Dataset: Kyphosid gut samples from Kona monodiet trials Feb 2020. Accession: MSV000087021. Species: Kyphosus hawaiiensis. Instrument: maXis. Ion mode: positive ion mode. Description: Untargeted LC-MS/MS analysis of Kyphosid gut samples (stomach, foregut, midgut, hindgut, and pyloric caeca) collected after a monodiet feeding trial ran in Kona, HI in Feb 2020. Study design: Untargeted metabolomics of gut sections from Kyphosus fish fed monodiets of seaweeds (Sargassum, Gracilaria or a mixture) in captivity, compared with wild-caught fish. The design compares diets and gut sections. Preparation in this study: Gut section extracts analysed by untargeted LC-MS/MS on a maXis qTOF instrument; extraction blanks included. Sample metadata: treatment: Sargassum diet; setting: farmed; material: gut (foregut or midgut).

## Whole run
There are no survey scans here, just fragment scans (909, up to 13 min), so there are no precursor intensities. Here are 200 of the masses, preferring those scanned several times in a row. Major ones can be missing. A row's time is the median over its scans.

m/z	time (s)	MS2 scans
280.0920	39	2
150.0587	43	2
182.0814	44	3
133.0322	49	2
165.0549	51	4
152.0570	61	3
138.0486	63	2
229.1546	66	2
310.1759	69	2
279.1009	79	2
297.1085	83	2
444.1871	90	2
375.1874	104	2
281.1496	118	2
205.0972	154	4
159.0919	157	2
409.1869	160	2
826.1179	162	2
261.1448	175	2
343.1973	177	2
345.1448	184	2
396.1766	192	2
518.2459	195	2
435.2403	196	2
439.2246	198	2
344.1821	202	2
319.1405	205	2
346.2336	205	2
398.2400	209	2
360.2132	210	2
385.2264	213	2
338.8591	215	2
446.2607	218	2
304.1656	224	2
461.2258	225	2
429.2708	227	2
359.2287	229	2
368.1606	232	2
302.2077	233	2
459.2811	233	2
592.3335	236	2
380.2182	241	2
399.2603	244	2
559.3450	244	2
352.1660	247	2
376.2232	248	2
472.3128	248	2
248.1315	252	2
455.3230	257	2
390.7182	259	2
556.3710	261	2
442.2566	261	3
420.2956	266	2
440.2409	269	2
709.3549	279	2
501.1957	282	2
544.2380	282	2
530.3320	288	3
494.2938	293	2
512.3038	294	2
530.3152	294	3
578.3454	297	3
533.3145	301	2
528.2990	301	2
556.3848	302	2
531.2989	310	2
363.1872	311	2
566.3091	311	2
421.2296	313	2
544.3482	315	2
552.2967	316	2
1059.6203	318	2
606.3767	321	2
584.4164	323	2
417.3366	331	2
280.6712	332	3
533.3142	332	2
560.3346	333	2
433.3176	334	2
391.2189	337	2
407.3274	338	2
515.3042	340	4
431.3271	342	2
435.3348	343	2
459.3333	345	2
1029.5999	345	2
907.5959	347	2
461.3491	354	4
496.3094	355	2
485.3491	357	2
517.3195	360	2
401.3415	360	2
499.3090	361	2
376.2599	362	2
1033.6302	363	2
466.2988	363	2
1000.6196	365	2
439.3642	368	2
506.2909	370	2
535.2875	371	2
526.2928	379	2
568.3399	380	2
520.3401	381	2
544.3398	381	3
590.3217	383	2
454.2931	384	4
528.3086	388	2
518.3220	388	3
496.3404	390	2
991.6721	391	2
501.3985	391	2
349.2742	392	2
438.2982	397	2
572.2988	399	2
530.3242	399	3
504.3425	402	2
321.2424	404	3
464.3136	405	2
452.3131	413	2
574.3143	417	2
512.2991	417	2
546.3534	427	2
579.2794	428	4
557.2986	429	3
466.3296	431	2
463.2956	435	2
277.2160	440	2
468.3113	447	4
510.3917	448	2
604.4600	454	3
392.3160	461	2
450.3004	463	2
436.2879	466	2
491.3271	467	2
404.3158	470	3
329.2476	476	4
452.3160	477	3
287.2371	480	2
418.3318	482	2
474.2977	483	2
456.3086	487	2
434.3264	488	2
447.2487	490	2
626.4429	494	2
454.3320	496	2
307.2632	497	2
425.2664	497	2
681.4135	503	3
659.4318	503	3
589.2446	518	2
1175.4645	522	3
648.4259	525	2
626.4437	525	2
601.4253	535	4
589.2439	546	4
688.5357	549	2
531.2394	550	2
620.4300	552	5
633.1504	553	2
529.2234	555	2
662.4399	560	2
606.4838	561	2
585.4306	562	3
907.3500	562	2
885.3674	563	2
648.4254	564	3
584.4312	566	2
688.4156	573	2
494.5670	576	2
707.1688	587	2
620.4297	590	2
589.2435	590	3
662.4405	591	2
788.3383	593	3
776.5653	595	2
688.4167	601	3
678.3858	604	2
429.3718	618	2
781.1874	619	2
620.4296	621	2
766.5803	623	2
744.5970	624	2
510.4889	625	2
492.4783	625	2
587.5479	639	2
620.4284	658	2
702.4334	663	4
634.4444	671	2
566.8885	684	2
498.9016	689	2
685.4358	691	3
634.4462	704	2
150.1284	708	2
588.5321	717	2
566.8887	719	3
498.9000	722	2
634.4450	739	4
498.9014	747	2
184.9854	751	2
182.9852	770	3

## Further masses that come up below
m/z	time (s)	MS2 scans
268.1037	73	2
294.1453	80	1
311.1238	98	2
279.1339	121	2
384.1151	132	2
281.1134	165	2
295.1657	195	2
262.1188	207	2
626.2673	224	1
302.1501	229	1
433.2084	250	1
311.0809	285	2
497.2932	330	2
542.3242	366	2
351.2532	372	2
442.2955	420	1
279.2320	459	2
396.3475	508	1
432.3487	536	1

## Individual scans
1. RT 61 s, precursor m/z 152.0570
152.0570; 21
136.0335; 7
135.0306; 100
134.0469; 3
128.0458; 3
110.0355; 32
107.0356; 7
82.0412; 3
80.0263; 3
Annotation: guanine, C5H5N5O, [M+H]+, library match (level 2). SMILES c1(=O)nc(N)[nH]c2nc[nH]c12 Alternative with the same formula: Isoguanine (Nc1nc(=O)[nH]c2nc[nH]c12).
Peak assignments:
  110.0355 C4H4N3O+ (CH2N2 lost)
  134.0469 C5H4N5+ (H2O lost)
  135.0306 C5H3N4O+ (NH3 lost)
  152.0570 C5H6N5O+ (precursor)

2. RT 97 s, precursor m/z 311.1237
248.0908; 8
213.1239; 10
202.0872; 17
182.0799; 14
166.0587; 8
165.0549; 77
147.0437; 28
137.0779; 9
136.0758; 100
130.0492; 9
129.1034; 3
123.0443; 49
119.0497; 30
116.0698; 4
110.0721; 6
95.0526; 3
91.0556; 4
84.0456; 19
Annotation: C14H18N2O6, seen as [M+H]+. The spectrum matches Glutamyltyrosine, NC(CCC(=O)NC(Cc1ccc(O)cc1)C(=O)O)C(=O)O (MSI level 2). (Carboxylic acids and derivatives).
Peak assignments:
  84.0456 C4H6NO+
  119.0497 C8H7O+
  123.0443 C7H7O2+
  136.0758 C8H10NO+ tyrosine immonium
  147.0437 C9H7O2+
  165.0549 C9H9O3+ (*C(Cc1ccc(O)cc1)C(=O)O)
  202.0872 C12H12NO2+

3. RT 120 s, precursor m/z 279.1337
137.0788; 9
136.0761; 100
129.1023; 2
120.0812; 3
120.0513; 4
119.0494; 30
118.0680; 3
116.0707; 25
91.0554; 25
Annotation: [M+H]+ of C14H18N2O4: tyrosyl-proline, NC(Cc1ccc(O)cc1)C(=O)N1CCCC1C(=O)O, or an isomer much like it. Class: Carboxylic acids and derivatives.
Peak assignments:
  91.0554 C7H7+
  116.0707 C5H10NO2+
  119.0494 C8H7O+
  136.0761 C8H10NO+

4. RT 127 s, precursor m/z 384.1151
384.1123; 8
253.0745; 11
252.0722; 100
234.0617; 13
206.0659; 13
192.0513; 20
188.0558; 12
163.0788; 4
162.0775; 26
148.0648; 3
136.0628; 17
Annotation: C14H17N5O8, seen as [M+H]+. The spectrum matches S-N6-succinyladenosine, C1(n2cnc3c(NC(CC(=O)O)C(=O)O)ncnc32)OC(CO)C(O)C1O (MSI level 2).
Peak assignments:
  136.0628 C5H6N5+ protonated adenine
  188.0558 C7H10NO5+
  206.0659 C7H12NO6+
  234.0617 C8H12NO7+
  252.0722 C8H14NO8+
  384.1123 C14H18N5O8+ (precursor)

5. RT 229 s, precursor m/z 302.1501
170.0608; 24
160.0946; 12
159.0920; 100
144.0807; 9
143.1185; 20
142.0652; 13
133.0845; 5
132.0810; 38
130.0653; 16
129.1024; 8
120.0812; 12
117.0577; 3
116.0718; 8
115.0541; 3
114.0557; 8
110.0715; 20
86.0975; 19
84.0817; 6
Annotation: Likely trp-pro, NC(Cc1c[nH]c2ccccc12)C(=O)N1CCCC1C(=O)O or a close isomer (C16H19N3O3, [M+H]+). Class: Carboxylic acids and derivatives.
Peak assignments:
  84.0817 C5H10N+
  86.0975 C5H12N+
  110.0715 C5H8N3+
  114.0557 C5H8NO2+
  116.0718 C5H10NO2+
  120.0812 C8H10N+
  129.1024 C6H13N2O+
  130.0653 C9H8N+
  132.0810 C9H10N+
  142.0652 C10H8N+
  143.1185 C7H15N2O+
  144.0807 C10H10N+
  159.0920 C10H11N2+
  170.0608 C11H8NO+

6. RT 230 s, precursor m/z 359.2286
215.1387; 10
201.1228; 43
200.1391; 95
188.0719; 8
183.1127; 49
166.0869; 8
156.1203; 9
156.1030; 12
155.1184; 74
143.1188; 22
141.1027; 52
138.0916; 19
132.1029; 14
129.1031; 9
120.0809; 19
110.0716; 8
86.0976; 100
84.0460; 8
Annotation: Tentatively Asn-Ile-Leu, CCC(C)C(NC(=O)C(N)CC(N)=O)C(=O)NC(CC(C)C)C(=O)O or a related isomer (C16H30N4O5, [M+H]+).
Peak assignments:
  86.0976 C5H12N+
  110.0716 C5H8N3+
  120.0809 C8H10N+
  129.1031 C6H13N2O+
  132.1029 C6H14NO2+
  138.0916 C8H12NO+
  141.1027 C7H13N2O+
  143.1188 C7H15N2O+
  155.1184 C8H15N2O+
  156.1030 C8H14NO2+
  166.0869 C9H12NO2+
  183.1127 C9H15N2O2+
  188.0719 C11H10NO2+
  200.1391 C9H18N3O2+
  215.1387 C10H19N2O3+

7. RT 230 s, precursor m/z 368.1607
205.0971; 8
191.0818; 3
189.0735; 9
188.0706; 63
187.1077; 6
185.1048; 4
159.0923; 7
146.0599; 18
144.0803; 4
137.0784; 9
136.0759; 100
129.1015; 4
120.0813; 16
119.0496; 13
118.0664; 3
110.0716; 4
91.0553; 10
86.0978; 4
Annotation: Likely YW dipeptide, NC(Cc1ccc(O)cc1)C(=O)NC(Cc1c[nH]c2ccccc12)C(=O)O or a close isomer (C20H21N3O4, [M+H]+). Class: Carboxylic acids and derivatives.
Peak assignments:
  91.0553 C7H7+
  110.0716 C5H8N3+
  119.0496 C8H7O+
  120.0813 C8H10N+
  136.0759 C8H10NO+
  144.0803 C10H10N+
  146.0599 C9H8NO+
  159.0923 C10H11N2+
  187.1077 C8H15N2O3+
  188.0706 C11H10NO2+
  205.0971 C11H13N2O2+

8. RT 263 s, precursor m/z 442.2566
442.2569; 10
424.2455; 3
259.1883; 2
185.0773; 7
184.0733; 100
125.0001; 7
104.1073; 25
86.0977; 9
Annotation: Tentatively the lipid LPC 11:0;O (C19H40NO8P, [M+H]+).
Peak assignments:
  86.0977 C5H12N+
  104.1073 C5H14NO+
  125.0001 C2H6O4P+
  184.0733 C5H15NO4P+
  442.2569 C19H41NO8P+ (precursor)

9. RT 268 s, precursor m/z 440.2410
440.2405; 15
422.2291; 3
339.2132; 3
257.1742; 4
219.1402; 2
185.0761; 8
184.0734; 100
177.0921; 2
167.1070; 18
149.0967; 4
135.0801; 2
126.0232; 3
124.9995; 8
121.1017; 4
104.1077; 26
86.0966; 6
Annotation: Lipid PC 11:0 (C19H38NO8P, [M+H]+); chains and positions are not fixed.
Peak assignments:
  86.0966 C5H12N+
  104.1077 C5H14NO+
  124.9995 C2H6O4P+
  149.0967 C10H13O+
  167.1070 C10H15O2+
  184.0734 C5H15NO4P+
  440.2405 C19H39NO8P+ (precursor)

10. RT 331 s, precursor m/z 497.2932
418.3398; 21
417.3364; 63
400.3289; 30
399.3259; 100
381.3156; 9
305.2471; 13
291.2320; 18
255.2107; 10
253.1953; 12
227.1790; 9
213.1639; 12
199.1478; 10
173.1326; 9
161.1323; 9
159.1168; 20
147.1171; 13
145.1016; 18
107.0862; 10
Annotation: Putatively CARP toxin (C27H48O8S, [M+H-2H2O]+): CC(CCCC(CO)COS(=O)(=O)O)C1CCC2C3C(O)CC4CC(O)CCC4(C)C3CC(O)C12C. (Lipids and lipid-like molecules / Steroids and steroid derivatives).
Peak assignments:
  107.0862 C8H11+
  145.1016 C11H13+
  147.1171 C11H15+
  159.1168 C12H15+
  161.1323 C12H17+
  173.1326 C13H17+
  199.1478 C15H19+
  213.1639 C16H21+
  253.1953 C19H25+
  255.2107 C19H27+
  291.2320 C19H31O2+
  399.3259 C27H43O2+ (H2O4S lost)
  417.3364 C27H45O3+ (SO3 lost)

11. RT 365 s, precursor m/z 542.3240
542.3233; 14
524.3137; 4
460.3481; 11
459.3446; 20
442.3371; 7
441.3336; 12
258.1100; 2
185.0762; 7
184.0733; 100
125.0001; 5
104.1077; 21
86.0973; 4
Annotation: Lipid: LPC 20:5 (C28H48NO7P, [M+H]+).
Peak assignments:
  86.0973 C5H12N+
  104.1077 C5H14NO+
  125.0001 C2H6O4P+
  184.0733 C5H15NO4P+
  542.3233 C28H49NO7P+ (precursor)

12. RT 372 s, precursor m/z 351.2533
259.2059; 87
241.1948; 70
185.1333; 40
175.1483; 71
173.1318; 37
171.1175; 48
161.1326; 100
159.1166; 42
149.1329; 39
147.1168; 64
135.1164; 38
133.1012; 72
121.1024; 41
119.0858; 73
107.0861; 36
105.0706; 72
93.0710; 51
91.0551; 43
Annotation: Likely the lipid MG 18:4 (C21H34O4, [M+H]+).
Peak assignments:
  91.0551 C7H7+
  93.0710 C7H9+
  105.0706 C8H9+
  107.0861 C8H11+
  119.0858 C9H11+
  121.1024 C9H13+
  133.1012 C10H13+
  135.1164 C10H15+
  147.1168 C11H15+
  149.1329 C11H17+
  159.1166 C12H15+
  161.1326 C12H17+
  171.1175 C13H15+
  175.1483 C13H19+
  185.1333 C14H17+
  259.2059 C18H27O+ (C3H8O3 lost)

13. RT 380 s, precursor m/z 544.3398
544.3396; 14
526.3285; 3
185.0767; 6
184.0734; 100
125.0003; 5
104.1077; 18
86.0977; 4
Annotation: Level 3: LPC 20:4 | C28H50NO7P | [M+H]+. The chain is known only by its carbons and double bonds.
Peak assignments:
  104.1077 C5H14NO+
  125.0003 C2H6O4P+
  184.0734 C5H15NO4P+
  544.3396 C28H51NO7P+ (precursor)

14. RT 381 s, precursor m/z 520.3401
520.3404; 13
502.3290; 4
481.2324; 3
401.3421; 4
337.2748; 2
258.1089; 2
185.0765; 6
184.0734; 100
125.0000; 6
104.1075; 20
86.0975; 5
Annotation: LPC 18:2, C26H50NO7P, [M+H]+; lysophosphatidylcholine by its class-specific fragments.
Peak assignments:
  86.0975 C5H12N+
  104.1075 C5H14NO+
  125.0000 C2H6O4P+
  184.0734 C5H15NO4P+
  520.3404 C26H51NO7P+ (precursor)

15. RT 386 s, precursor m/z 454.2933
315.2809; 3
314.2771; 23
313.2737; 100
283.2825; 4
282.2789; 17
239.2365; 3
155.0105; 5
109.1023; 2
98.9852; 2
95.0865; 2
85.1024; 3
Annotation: Level 3: LPE 16:0 | C21H44NO7P | [M+H]+.
Peak assignments:
  155.0105 C3H8O5P+
  313.2737 C19H37O3+

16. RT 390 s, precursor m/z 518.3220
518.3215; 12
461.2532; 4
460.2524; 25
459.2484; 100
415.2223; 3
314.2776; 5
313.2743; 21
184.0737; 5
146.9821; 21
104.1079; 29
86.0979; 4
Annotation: Tentative: LPC 16:0 (C24H50NO7P, [M+Na]+). Branching and the place of the chain on the backbone are not determined. Compound class: lysophosphatidylcholine.
Peak assignments:
  104.1079 C5H14NO+
  146.9821 C2H5NaO4P+
  313.2743 C19H37O3+
  415.2223 C19H37NaO6P+
  459.2484 C21H41NaO7P+ (C3H9N lost)
  518.3215 C24H50NNaO7P+ (precursor)

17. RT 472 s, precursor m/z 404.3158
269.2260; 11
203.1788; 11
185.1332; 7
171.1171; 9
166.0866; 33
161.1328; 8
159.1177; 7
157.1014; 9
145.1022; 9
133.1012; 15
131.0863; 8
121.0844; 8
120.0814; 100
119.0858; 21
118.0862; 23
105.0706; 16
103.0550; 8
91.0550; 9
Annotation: Likely Phe-C16:0, CCCCCCCCCCCCCCCC(=O)NC(Cc1ccccc1)C(=O)O or a close isomer (C25H41NO3, [M+H]+). Class: Carboxylic acids and derivatives.
Ranked candidates for C25H41NO3 [M+H]+:
  Phe-C16:0, CCCCCCCCCCCCCCCC(=O)NC(Cc1ccccc1)C(=O)O 0.15
  not listed 0.85
Peak assignments:
  91.0550 C7H7+
  103.0550 C8H7+
  105.0706 C8H9+
  118.0862 C5H12NO2+
  119.0858 C9H11+
  120.0814 C8H10N+
  131.0863 C10H11+
  133.1012 C10H13+
  145.1022 C11H13+
  157.1014 C12H13+
  159.1177 C12H15+
  161.1328 C12H17+
  166.0866 C9H12NO2+
  171.1171 C13H15+
  185.1332 C14H17+

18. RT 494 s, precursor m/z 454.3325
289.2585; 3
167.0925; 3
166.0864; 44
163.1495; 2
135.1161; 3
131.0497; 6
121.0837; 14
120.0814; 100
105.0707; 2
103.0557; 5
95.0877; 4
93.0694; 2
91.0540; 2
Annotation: C29H43NO3, seen as [M+H]+: FA 20:3 amide of phenylalanine. Double-bond position and branching are not determined. (N-acyl amide).
Peak assignments:
  91.0540 C7H7+
  93.0694 C7H9+
  105.0707 C8H9+
  120.0814 C8H10N+
  131.0497 C9H7O+
  163.1495 C12H19+
  166.0864 C9H12NO2+

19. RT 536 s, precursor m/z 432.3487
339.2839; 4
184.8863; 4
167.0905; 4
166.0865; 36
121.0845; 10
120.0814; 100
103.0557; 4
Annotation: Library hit: CCCCCCCCCCCCCCCCCC(=O)NC(Cc1ccccc1)C(=O)O; C27H45NO3; [M+H]+. The spectrum does not place double bonds or branches.
Peak assignments:
  120.0814 C8H10N+
  166.0865 C9H12NO2+

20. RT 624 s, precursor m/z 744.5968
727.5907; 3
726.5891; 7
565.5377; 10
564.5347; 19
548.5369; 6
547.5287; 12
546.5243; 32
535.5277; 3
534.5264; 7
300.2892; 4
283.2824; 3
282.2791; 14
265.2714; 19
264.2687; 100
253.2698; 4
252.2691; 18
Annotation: Tentatively the lipid HexCer 36:1;O3 (C42H81NO9, [M+H]+).
Peak assignments:
  252.2691 C17H34N+
  264.2687 C18H34N+
  282.2791 C18H36NO+
  534.5264 C35H68NO2+
  565.5377 C40H69O+
  726.5891 C42H80NO8+ (H2O lost)

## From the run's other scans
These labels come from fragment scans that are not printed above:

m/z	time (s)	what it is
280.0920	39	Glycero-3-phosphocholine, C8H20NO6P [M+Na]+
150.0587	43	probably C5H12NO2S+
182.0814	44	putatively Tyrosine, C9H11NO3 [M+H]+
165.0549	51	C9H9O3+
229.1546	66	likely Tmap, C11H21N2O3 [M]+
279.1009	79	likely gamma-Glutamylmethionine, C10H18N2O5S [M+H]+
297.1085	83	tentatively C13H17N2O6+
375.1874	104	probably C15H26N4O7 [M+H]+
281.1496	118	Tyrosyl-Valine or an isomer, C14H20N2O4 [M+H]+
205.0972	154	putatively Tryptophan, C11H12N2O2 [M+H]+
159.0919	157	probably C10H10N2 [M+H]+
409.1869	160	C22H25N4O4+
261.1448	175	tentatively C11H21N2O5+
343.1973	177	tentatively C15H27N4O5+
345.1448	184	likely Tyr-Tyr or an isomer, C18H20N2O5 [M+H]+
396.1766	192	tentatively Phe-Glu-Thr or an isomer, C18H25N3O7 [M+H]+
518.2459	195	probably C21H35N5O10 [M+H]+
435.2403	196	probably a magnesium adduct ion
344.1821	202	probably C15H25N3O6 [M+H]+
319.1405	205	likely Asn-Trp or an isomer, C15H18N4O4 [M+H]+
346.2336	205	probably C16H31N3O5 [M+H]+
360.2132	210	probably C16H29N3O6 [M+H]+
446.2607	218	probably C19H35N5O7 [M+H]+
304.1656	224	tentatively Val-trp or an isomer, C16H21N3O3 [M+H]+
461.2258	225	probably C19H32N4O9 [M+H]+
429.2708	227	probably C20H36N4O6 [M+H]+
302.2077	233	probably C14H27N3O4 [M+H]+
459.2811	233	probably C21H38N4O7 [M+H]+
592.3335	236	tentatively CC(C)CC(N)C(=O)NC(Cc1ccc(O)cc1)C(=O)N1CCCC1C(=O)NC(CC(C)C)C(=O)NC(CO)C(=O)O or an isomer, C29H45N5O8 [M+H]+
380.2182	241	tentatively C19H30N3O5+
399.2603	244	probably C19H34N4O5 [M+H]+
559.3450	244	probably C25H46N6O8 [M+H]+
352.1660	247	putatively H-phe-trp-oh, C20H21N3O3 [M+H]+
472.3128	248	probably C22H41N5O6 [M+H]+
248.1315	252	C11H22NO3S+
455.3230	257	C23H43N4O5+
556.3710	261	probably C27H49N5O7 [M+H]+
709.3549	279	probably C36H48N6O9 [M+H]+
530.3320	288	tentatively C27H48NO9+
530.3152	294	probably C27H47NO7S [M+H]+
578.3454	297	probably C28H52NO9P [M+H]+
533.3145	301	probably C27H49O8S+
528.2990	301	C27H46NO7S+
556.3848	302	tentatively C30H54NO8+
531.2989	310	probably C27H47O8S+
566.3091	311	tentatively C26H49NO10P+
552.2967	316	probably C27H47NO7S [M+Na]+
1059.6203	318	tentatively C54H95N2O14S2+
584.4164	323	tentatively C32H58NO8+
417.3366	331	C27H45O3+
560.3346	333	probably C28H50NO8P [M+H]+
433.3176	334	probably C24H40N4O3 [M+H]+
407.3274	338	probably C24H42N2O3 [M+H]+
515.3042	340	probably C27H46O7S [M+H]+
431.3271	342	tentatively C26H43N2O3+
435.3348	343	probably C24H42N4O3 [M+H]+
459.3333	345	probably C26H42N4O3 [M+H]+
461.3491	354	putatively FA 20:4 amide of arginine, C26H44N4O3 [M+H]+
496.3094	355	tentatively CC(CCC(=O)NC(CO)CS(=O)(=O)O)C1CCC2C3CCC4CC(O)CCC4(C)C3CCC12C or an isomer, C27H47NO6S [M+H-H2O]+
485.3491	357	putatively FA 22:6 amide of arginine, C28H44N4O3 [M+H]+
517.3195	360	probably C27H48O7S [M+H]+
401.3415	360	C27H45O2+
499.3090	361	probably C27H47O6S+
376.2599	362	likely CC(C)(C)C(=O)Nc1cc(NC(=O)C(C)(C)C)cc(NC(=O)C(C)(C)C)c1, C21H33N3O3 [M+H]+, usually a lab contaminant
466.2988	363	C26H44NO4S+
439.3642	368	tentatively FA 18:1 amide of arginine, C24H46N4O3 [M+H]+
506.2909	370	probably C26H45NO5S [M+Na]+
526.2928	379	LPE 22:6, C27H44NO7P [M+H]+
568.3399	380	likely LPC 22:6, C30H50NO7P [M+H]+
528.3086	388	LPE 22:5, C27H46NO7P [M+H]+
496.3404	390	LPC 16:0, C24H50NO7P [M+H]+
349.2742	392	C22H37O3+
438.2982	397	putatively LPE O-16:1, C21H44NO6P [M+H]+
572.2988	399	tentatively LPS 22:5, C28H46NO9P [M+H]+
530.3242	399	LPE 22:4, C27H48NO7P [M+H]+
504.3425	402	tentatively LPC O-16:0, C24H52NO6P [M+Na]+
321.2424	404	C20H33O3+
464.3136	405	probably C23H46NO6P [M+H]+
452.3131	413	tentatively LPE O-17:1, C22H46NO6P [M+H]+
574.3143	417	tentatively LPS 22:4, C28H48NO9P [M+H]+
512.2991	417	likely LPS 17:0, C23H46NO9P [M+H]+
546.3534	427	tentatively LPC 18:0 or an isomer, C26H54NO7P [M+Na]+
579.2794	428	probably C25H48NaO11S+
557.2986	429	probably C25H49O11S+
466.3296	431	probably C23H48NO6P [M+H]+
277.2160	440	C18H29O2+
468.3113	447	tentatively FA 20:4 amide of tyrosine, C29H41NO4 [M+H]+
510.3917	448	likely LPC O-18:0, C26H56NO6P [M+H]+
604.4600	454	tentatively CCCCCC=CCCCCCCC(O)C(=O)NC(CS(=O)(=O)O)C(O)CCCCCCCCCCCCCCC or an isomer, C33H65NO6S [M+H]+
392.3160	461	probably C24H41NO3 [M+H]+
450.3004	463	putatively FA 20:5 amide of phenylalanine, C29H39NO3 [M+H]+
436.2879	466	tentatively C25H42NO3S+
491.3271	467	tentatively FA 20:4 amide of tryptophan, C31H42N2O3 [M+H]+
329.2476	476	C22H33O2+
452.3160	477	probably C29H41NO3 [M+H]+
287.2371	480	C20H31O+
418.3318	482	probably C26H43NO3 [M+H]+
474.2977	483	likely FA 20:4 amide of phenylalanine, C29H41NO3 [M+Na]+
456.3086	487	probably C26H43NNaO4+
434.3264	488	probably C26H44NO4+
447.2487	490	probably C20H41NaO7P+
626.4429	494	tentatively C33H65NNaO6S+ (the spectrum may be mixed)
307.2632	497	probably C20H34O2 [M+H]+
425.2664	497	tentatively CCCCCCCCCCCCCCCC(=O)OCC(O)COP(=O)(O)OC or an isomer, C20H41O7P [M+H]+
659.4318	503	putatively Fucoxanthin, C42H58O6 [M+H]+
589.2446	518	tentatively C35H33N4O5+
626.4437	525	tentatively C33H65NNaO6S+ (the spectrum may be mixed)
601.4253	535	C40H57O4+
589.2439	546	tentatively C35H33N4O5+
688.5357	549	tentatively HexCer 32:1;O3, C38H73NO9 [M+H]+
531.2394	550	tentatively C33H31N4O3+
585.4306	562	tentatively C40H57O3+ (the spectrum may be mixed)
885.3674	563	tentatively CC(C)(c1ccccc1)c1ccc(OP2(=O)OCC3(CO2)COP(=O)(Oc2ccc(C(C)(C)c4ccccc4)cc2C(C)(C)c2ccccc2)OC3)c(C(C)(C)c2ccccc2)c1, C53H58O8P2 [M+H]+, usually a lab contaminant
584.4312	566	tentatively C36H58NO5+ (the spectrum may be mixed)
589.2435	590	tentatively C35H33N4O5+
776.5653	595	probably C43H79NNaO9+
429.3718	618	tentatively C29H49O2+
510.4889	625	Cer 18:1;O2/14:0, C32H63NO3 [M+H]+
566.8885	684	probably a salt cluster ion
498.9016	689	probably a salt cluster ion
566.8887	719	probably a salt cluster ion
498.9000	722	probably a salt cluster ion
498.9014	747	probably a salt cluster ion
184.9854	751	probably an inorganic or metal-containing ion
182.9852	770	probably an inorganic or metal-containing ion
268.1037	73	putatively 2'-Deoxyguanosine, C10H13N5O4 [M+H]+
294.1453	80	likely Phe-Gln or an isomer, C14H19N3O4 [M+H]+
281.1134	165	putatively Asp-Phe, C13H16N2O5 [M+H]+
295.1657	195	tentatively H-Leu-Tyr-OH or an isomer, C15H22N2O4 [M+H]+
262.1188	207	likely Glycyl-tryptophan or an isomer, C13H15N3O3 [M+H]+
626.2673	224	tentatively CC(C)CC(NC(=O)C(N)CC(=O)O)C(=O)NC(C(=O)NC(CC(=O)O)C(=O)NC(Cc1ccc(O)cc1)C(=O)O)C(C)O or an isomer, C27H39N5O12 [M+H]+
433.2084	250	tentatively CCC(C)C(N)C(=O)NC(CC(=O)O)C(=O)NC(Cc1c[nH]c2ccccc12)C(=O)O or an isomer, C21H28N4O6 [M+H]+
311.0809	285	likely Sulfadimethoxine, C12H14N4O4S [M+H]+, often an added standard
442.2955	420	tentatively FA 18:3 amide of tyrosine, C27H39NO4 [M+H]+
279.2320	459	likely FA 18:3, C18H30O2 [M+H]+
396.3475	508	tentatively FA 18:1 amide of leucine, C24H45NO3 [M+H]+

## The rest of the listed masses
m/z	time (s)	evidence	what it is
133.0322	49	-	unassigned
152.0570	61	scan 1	putatively guanine or an isomer, C5H5N5O [M+H]+
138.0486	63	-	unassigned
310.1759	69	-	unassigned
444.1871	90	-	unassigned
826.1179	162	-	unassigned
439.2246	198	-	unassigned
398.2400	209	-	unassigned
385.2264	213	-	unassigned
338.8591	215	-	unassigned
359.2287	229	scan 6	tentatively Asn-Ile-Leu or an isomer, C16H30N4O5 [M+H]+
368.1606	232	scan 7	likely YW dipeptide or an isomer, C20H21N3O4 [M+H]+
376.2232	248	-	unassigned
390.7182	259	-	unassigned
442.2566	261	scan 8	tentatively LPC 11:0;O, C19H40NO8P [M+H]+
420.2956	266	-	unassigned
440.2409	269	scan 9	PC 11:0, C19H38NO8P [M+H]+
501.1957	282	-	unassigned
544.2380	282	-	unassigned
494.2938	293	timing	probably [M+H-2H2O]+ of the molecule that gives 530.3152 (C27H47NO7S)
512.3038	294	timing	probably [M+H-H2O]+ of the molecule that gives 530.3152 (C27H47NO7S)
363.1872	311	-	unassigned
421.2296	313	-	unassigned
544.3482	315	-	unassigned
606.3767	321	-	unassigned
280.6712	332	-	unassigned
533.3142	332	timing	probably [M+H]+ of the molecule that gives 497.2932 (putatively CARP toxin)
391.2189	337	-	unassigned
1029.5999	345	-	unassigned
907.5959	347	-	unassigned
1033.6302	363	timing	probably [2M+H]+ of the molecule that gives 517.3195 (C27H48O7S)
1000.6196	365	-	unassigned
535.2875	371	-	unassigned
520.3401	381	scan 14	LPC 18:2, C26H50NO7P [M+H]+
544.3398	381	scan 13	LPC 20:4, C28H50NO7P [M+H]+
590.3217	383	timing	probably [M+Na]+ of the molecule that gives 568.3399 (likely LPC 22:6)
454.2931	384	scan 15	LPE 16:0, C21H44NO7P [M+H]+
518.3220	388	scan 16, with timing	probably [M+Na]+ of the molecule that gives 496.3404 (LPC 16:0)
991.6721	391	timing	probably [2M+H]+ of the molecule that gives 496.3404 (LPC 16:0)
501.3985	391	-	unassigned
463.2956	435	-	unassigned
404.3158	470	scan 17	likely Phe-C16:0 or an isomer, C25H41NO3 [M+H]+
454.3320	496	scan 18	putatively FA 20:3 amide of phenylalanine, C29H43NO3 [M+H]+
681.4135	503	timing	probably [M+Na]+ of the molecule that gives 659.4318 (putatively Fucoxanthin)
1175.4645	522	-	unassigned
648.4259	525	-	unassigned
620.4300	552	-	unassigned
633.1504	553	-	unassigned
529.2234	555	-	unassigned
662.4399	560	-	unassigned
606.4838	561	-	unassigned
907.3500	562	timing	probably [M+Na]+ of the molecule that gives 885.3674 (C53H58O8P2), usually a lab contaminant
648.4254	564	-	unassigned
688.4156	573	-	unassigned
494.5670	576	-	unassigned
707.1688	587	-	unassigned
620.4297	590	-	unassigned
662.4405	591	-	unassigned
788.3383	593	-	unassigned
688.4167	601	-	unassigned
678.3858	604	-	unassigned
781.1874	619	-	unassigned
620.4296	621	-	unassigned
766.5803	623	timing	probably [M+Na]+ of the molecule that gives 744.5970 (tentatively HexCer 36:1;O3)
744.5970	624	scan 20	tentatively HexCer 36:1;O3, C42H81NO9 [M+H]+
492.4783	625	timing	probably [M+H-H2O]+ of the molecule that gives 510.4889 (Cer 18:1;O2/14:0)
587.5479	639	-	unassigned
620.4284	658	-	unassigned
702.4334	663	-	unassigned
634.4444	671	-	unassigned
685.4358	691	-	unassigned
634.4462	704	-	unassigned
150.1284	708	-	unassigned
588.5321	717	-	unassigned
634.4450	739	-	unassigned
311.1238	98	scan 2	putatively Glutamyltyrosine, C14H18N2O6 [M+H]+
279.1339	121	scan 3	tyrosyl-proline or an isomer, C14H18N2O4 [M+H]+
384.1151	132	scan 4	putatively S-N6-succinyladenosine, C14H17N5O8 [M+H]+
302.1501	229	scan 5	likely trp-pro or an isomer, C16H19N3O3 [M+H]+
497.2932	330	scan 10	putatively CARP toxin, C27H48O8S [M+H-2H2O]+
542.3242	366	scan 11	LPC 20:5, C28H48NO7P [M+H]+
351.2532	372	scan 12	likely MG 18:4, C21H34O4 [M+H]+
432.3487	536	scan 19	putatively CCCCCCCCCCCCCCCCCC(=O)NC(Cc1ccccc1)C(=O)O or an isomer, C27H45NO3 [M+H]+

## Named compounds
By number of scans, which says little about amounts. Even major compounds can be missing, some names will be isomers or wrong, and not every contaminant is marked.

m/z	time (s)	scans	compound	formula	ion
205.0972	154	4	putatively Tryptophan	C11H12N2O2	[M+H]+
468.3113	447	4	tentatively FA 20:4 amide of tyrosine	C29H41NO4	[M+H]+
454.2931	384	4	LPE 16:0	C21H44NO7P	[M+H]+
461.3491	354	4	putatively FA 20:4 amide of arginine	C26H44N4O3	[M+H]+
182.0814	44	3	putatively Tyrosine	C9H11NO3	[M+H]+
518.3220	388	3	LPC 16:0	C24H50NO7P	probably [M+Na]+
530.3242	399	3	LPE 22:4	C27H48NO7P	[M+H]+
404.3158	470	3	likely Phe-C16:0 or an isomer	C25H41NO3	[M+H]+
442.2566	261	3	tentatively LPC 11:0;O	C19H40NO8P	[M+H]+
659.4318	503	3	putatively Fucoxanthin	C42H58O6	[M+H]+
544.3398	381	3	LPC 20:4	C28H50NO7P	[M+H]+
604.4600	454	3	tentatively CCCCCC=CCCCCCCC(O)C(=O)NC(CS(=O)(=O)O)C(O)CCCCCCCCCCCCCCC or an isomer	C33H65NO6S	[M+H]+
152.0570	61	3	putatively guanine or an isomer	C5H5N5O	[M+H]+
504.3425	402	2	tentatively LPC O-16:0	C24H52NO6P	[M+Na]+
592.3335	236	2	tentatively CC(C)CC(N)C(=O)NC(Cc1ccc(O)cc1)C(=O)N1CCCC1C(=O)NC(CC(C)C)C(=O)NC(CO)C(=O)O or an isomer	C29H45N5O8	[M+H]+
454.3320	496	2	putatively FA 20:3 amide of phenylalanine	C29H43NO3	[M+H]+
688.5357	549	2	tentatively HexCer 32:1;O3	C38H73NO9	[M+H]+
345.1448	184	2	likely Tyr-Tyr or an isomer	C18H20N2O5	[M+H]+
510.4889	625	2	Cer 18:1;O2/14:0	C32H63NO3	[M+H]+
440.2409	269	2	PC 11:0	C19H38NO8P	[M+H]+
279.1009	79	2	likely gamma-Glutamylmethionine	C10H18N2O5S	[M+H]+
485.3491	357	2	putatively FA 22:6 amide of arginine	C28H44N4O3	[M+H]+
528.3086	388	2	LPE 22:5	C27H46NO7P	[M+H]+
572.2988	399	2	tentatively LPS 22:5	C28H46NO9P	[M+H]+
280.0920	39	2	Glycero-3-phosphocholine	C8H20NO6P	[M+Na]+
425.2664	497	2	tentatively CCCCCCCCCCCCCCCC(=O)OCC(O)COP(=O)(O)OC or an isomer	C20H41O7P	[M+H]+
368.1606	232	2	likely YW dipeptide or an isomer	C20H21N3O4	[M+H]+
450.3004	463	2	putatively FA 20:5 amide of phenylalanine	C29H39NO3	[M+H]+
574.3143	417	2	tentatively LPS 22:4	C28H48NO9P	[M+H]+
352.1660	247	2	putatively H-phe-trp-oh	C20H21N3O3	[M+H]+
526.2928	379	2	LPE 22:6	C27H44NO7P	[M+H]+
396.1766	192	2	tentatively Phe-Glu-Thr or an isomer	C18H25N3O7	[M+H]+
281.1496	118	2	Tyrosyl-Valine or an isomer	C14H20N2O4	[M+H]+
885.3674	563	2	tentatively CC(C)(c1ccccc1)c1ccc(OP2(=O)OCC3(CO2)COP(=O)(Oc2ccc(C(C)(C)c4ccccc4)cc2C(C)(C)c2ccccc2)OC3)c(C(C)(C)c2ccccc2)c1, usually a lab contaminant	C53H58O8P2	[M+H]+
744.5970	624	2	tentatively HexCer 36:1;O3	C42H81NO9	[M+H]+
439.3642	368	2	tentatively FA 18:1 amide of arginine	C24H46N4O3	[M+H]+
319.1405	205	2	likely Asn-Trp or an isomer	C15H18N4O4	[M+H]+
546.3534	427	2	tentatively LPC 18:0 or an isomer	C26H54NO7P	[M+Na]+
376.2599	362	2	likely CC(C)(C)C(=O)Nc1cc(NC(=O)C(C)(C)C)cc(NC(=O)C(C)(C)C)c1, usually a lab contaminant	C21H33N3O3	[M+H]+
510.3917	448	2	likely LPC O-18:0	C26H56NO6P	[M+H]+
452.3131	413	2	tentatively LPE O-17:1	C22H46NO6P	[M+H]+
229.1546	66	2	likely Tmap	C11H21N2O3	[M]+
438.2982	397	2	putatively LPE O-16:1	C21H44NO6P	[M+H]+
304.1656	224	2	tentatively Val-trp or an isomer	C16H21N3O3	[M+H]+
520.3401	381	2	LPC 18:2	C26H50NO7P	[M+H]+
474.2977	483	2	likely FA 20:4 amide of phenylalanine	C29H41NO3	[M+Na]+
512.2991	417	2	likely LPS 17:0	C23H46NO9P	[M+H]+
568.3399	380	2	likely LPC 22:6	C30H50NO7P	[M+H]+
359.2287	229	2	tentatively Asn-Ile-Leu or an isomer	C16H30N4O5	[M+H]+
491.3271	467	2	tentatively FA 20:4 amide of tryptophan	C31H42N2O3	[M+H]+
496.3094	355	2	tentatively CC(CCC(=O)NC(CO)CS(=O)(=O)O)C1CCC2C3CCC4CC(O)CCC4(C)C3CCC12C or an isomer	C27H47NO6S	[M+H-H2O]+
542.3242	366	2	LPC 20:5	C28H48NO7P	[M+H]+
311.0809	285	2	likely Sulfadimethoxine, often an added standard	C12H14N4O4S	[M+H]+
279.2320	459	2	likely FA 18:3	C18H30O2	[M+H]+
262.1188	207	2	likely Glycyl-tryptophan or an isomer	C13H15N3O3	[M+H]+
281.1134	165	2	putatively Asp-Phe	C13H16N2O5	[M+H]+
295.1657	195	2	tentatively H-Leu-Tyr-OH or an isomer	C15H22N2O4	[M+H]+
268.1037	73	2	putatively 2'-Deoxyguanosine	C10H13N5O4	[M+H]+
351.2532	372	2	likely MG 18:4	C21H34O4	[M+H]+
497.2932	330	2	putatively CARP toxin	C27H48O8S	[M+H-2H2O]+
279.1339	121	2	tyrosyl-proline or an isomer	C14H18N2O4	[M+H]+
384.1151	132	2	putatively S-N6-succinyladenosine	C14H17N5O8	[M+H]+
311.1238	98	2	putatively Glutamyltyrosine	C14H18N2O6	[M+H]+
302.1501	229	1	likely trp-pro or an isomer	C16H19N3O3	[M+H]+
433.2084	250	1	tentatively CCC(C)C(N)C(=O)NC(CC(=O)O)C(=O)NC(Cc1c[nH]c2ccccc12)C(=O)O or an isomer	C21H28N4O6	[M+H]+
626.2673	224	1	tentatively CC(C)CC(NC(=O)C(N)CC(=O)O)C(=O)NC(C(=O)NC(CC(=O)O)C(=O)NC(Cc1ccc(O)cc1)C(=O)O)C(C)O or an isomer	C27H39N5O12	[M+H]+
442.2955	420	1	tentatively FA 18:3 amide of tyrosine	C27H39NO4	[M+H]+
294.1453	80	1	likely Phe-Gln or an isomer	C14H19N3O4	[M+H]+
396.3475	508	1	tentatively FA 18:1 amide of leucine	C24H45NO3	[M+H]+
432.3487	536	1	putatively CCCCCCCCCCCCCCCCCC(=O)NC(Cc1ccccc1)C(=O)O or an isomer	C27H45NO3	[M+H]+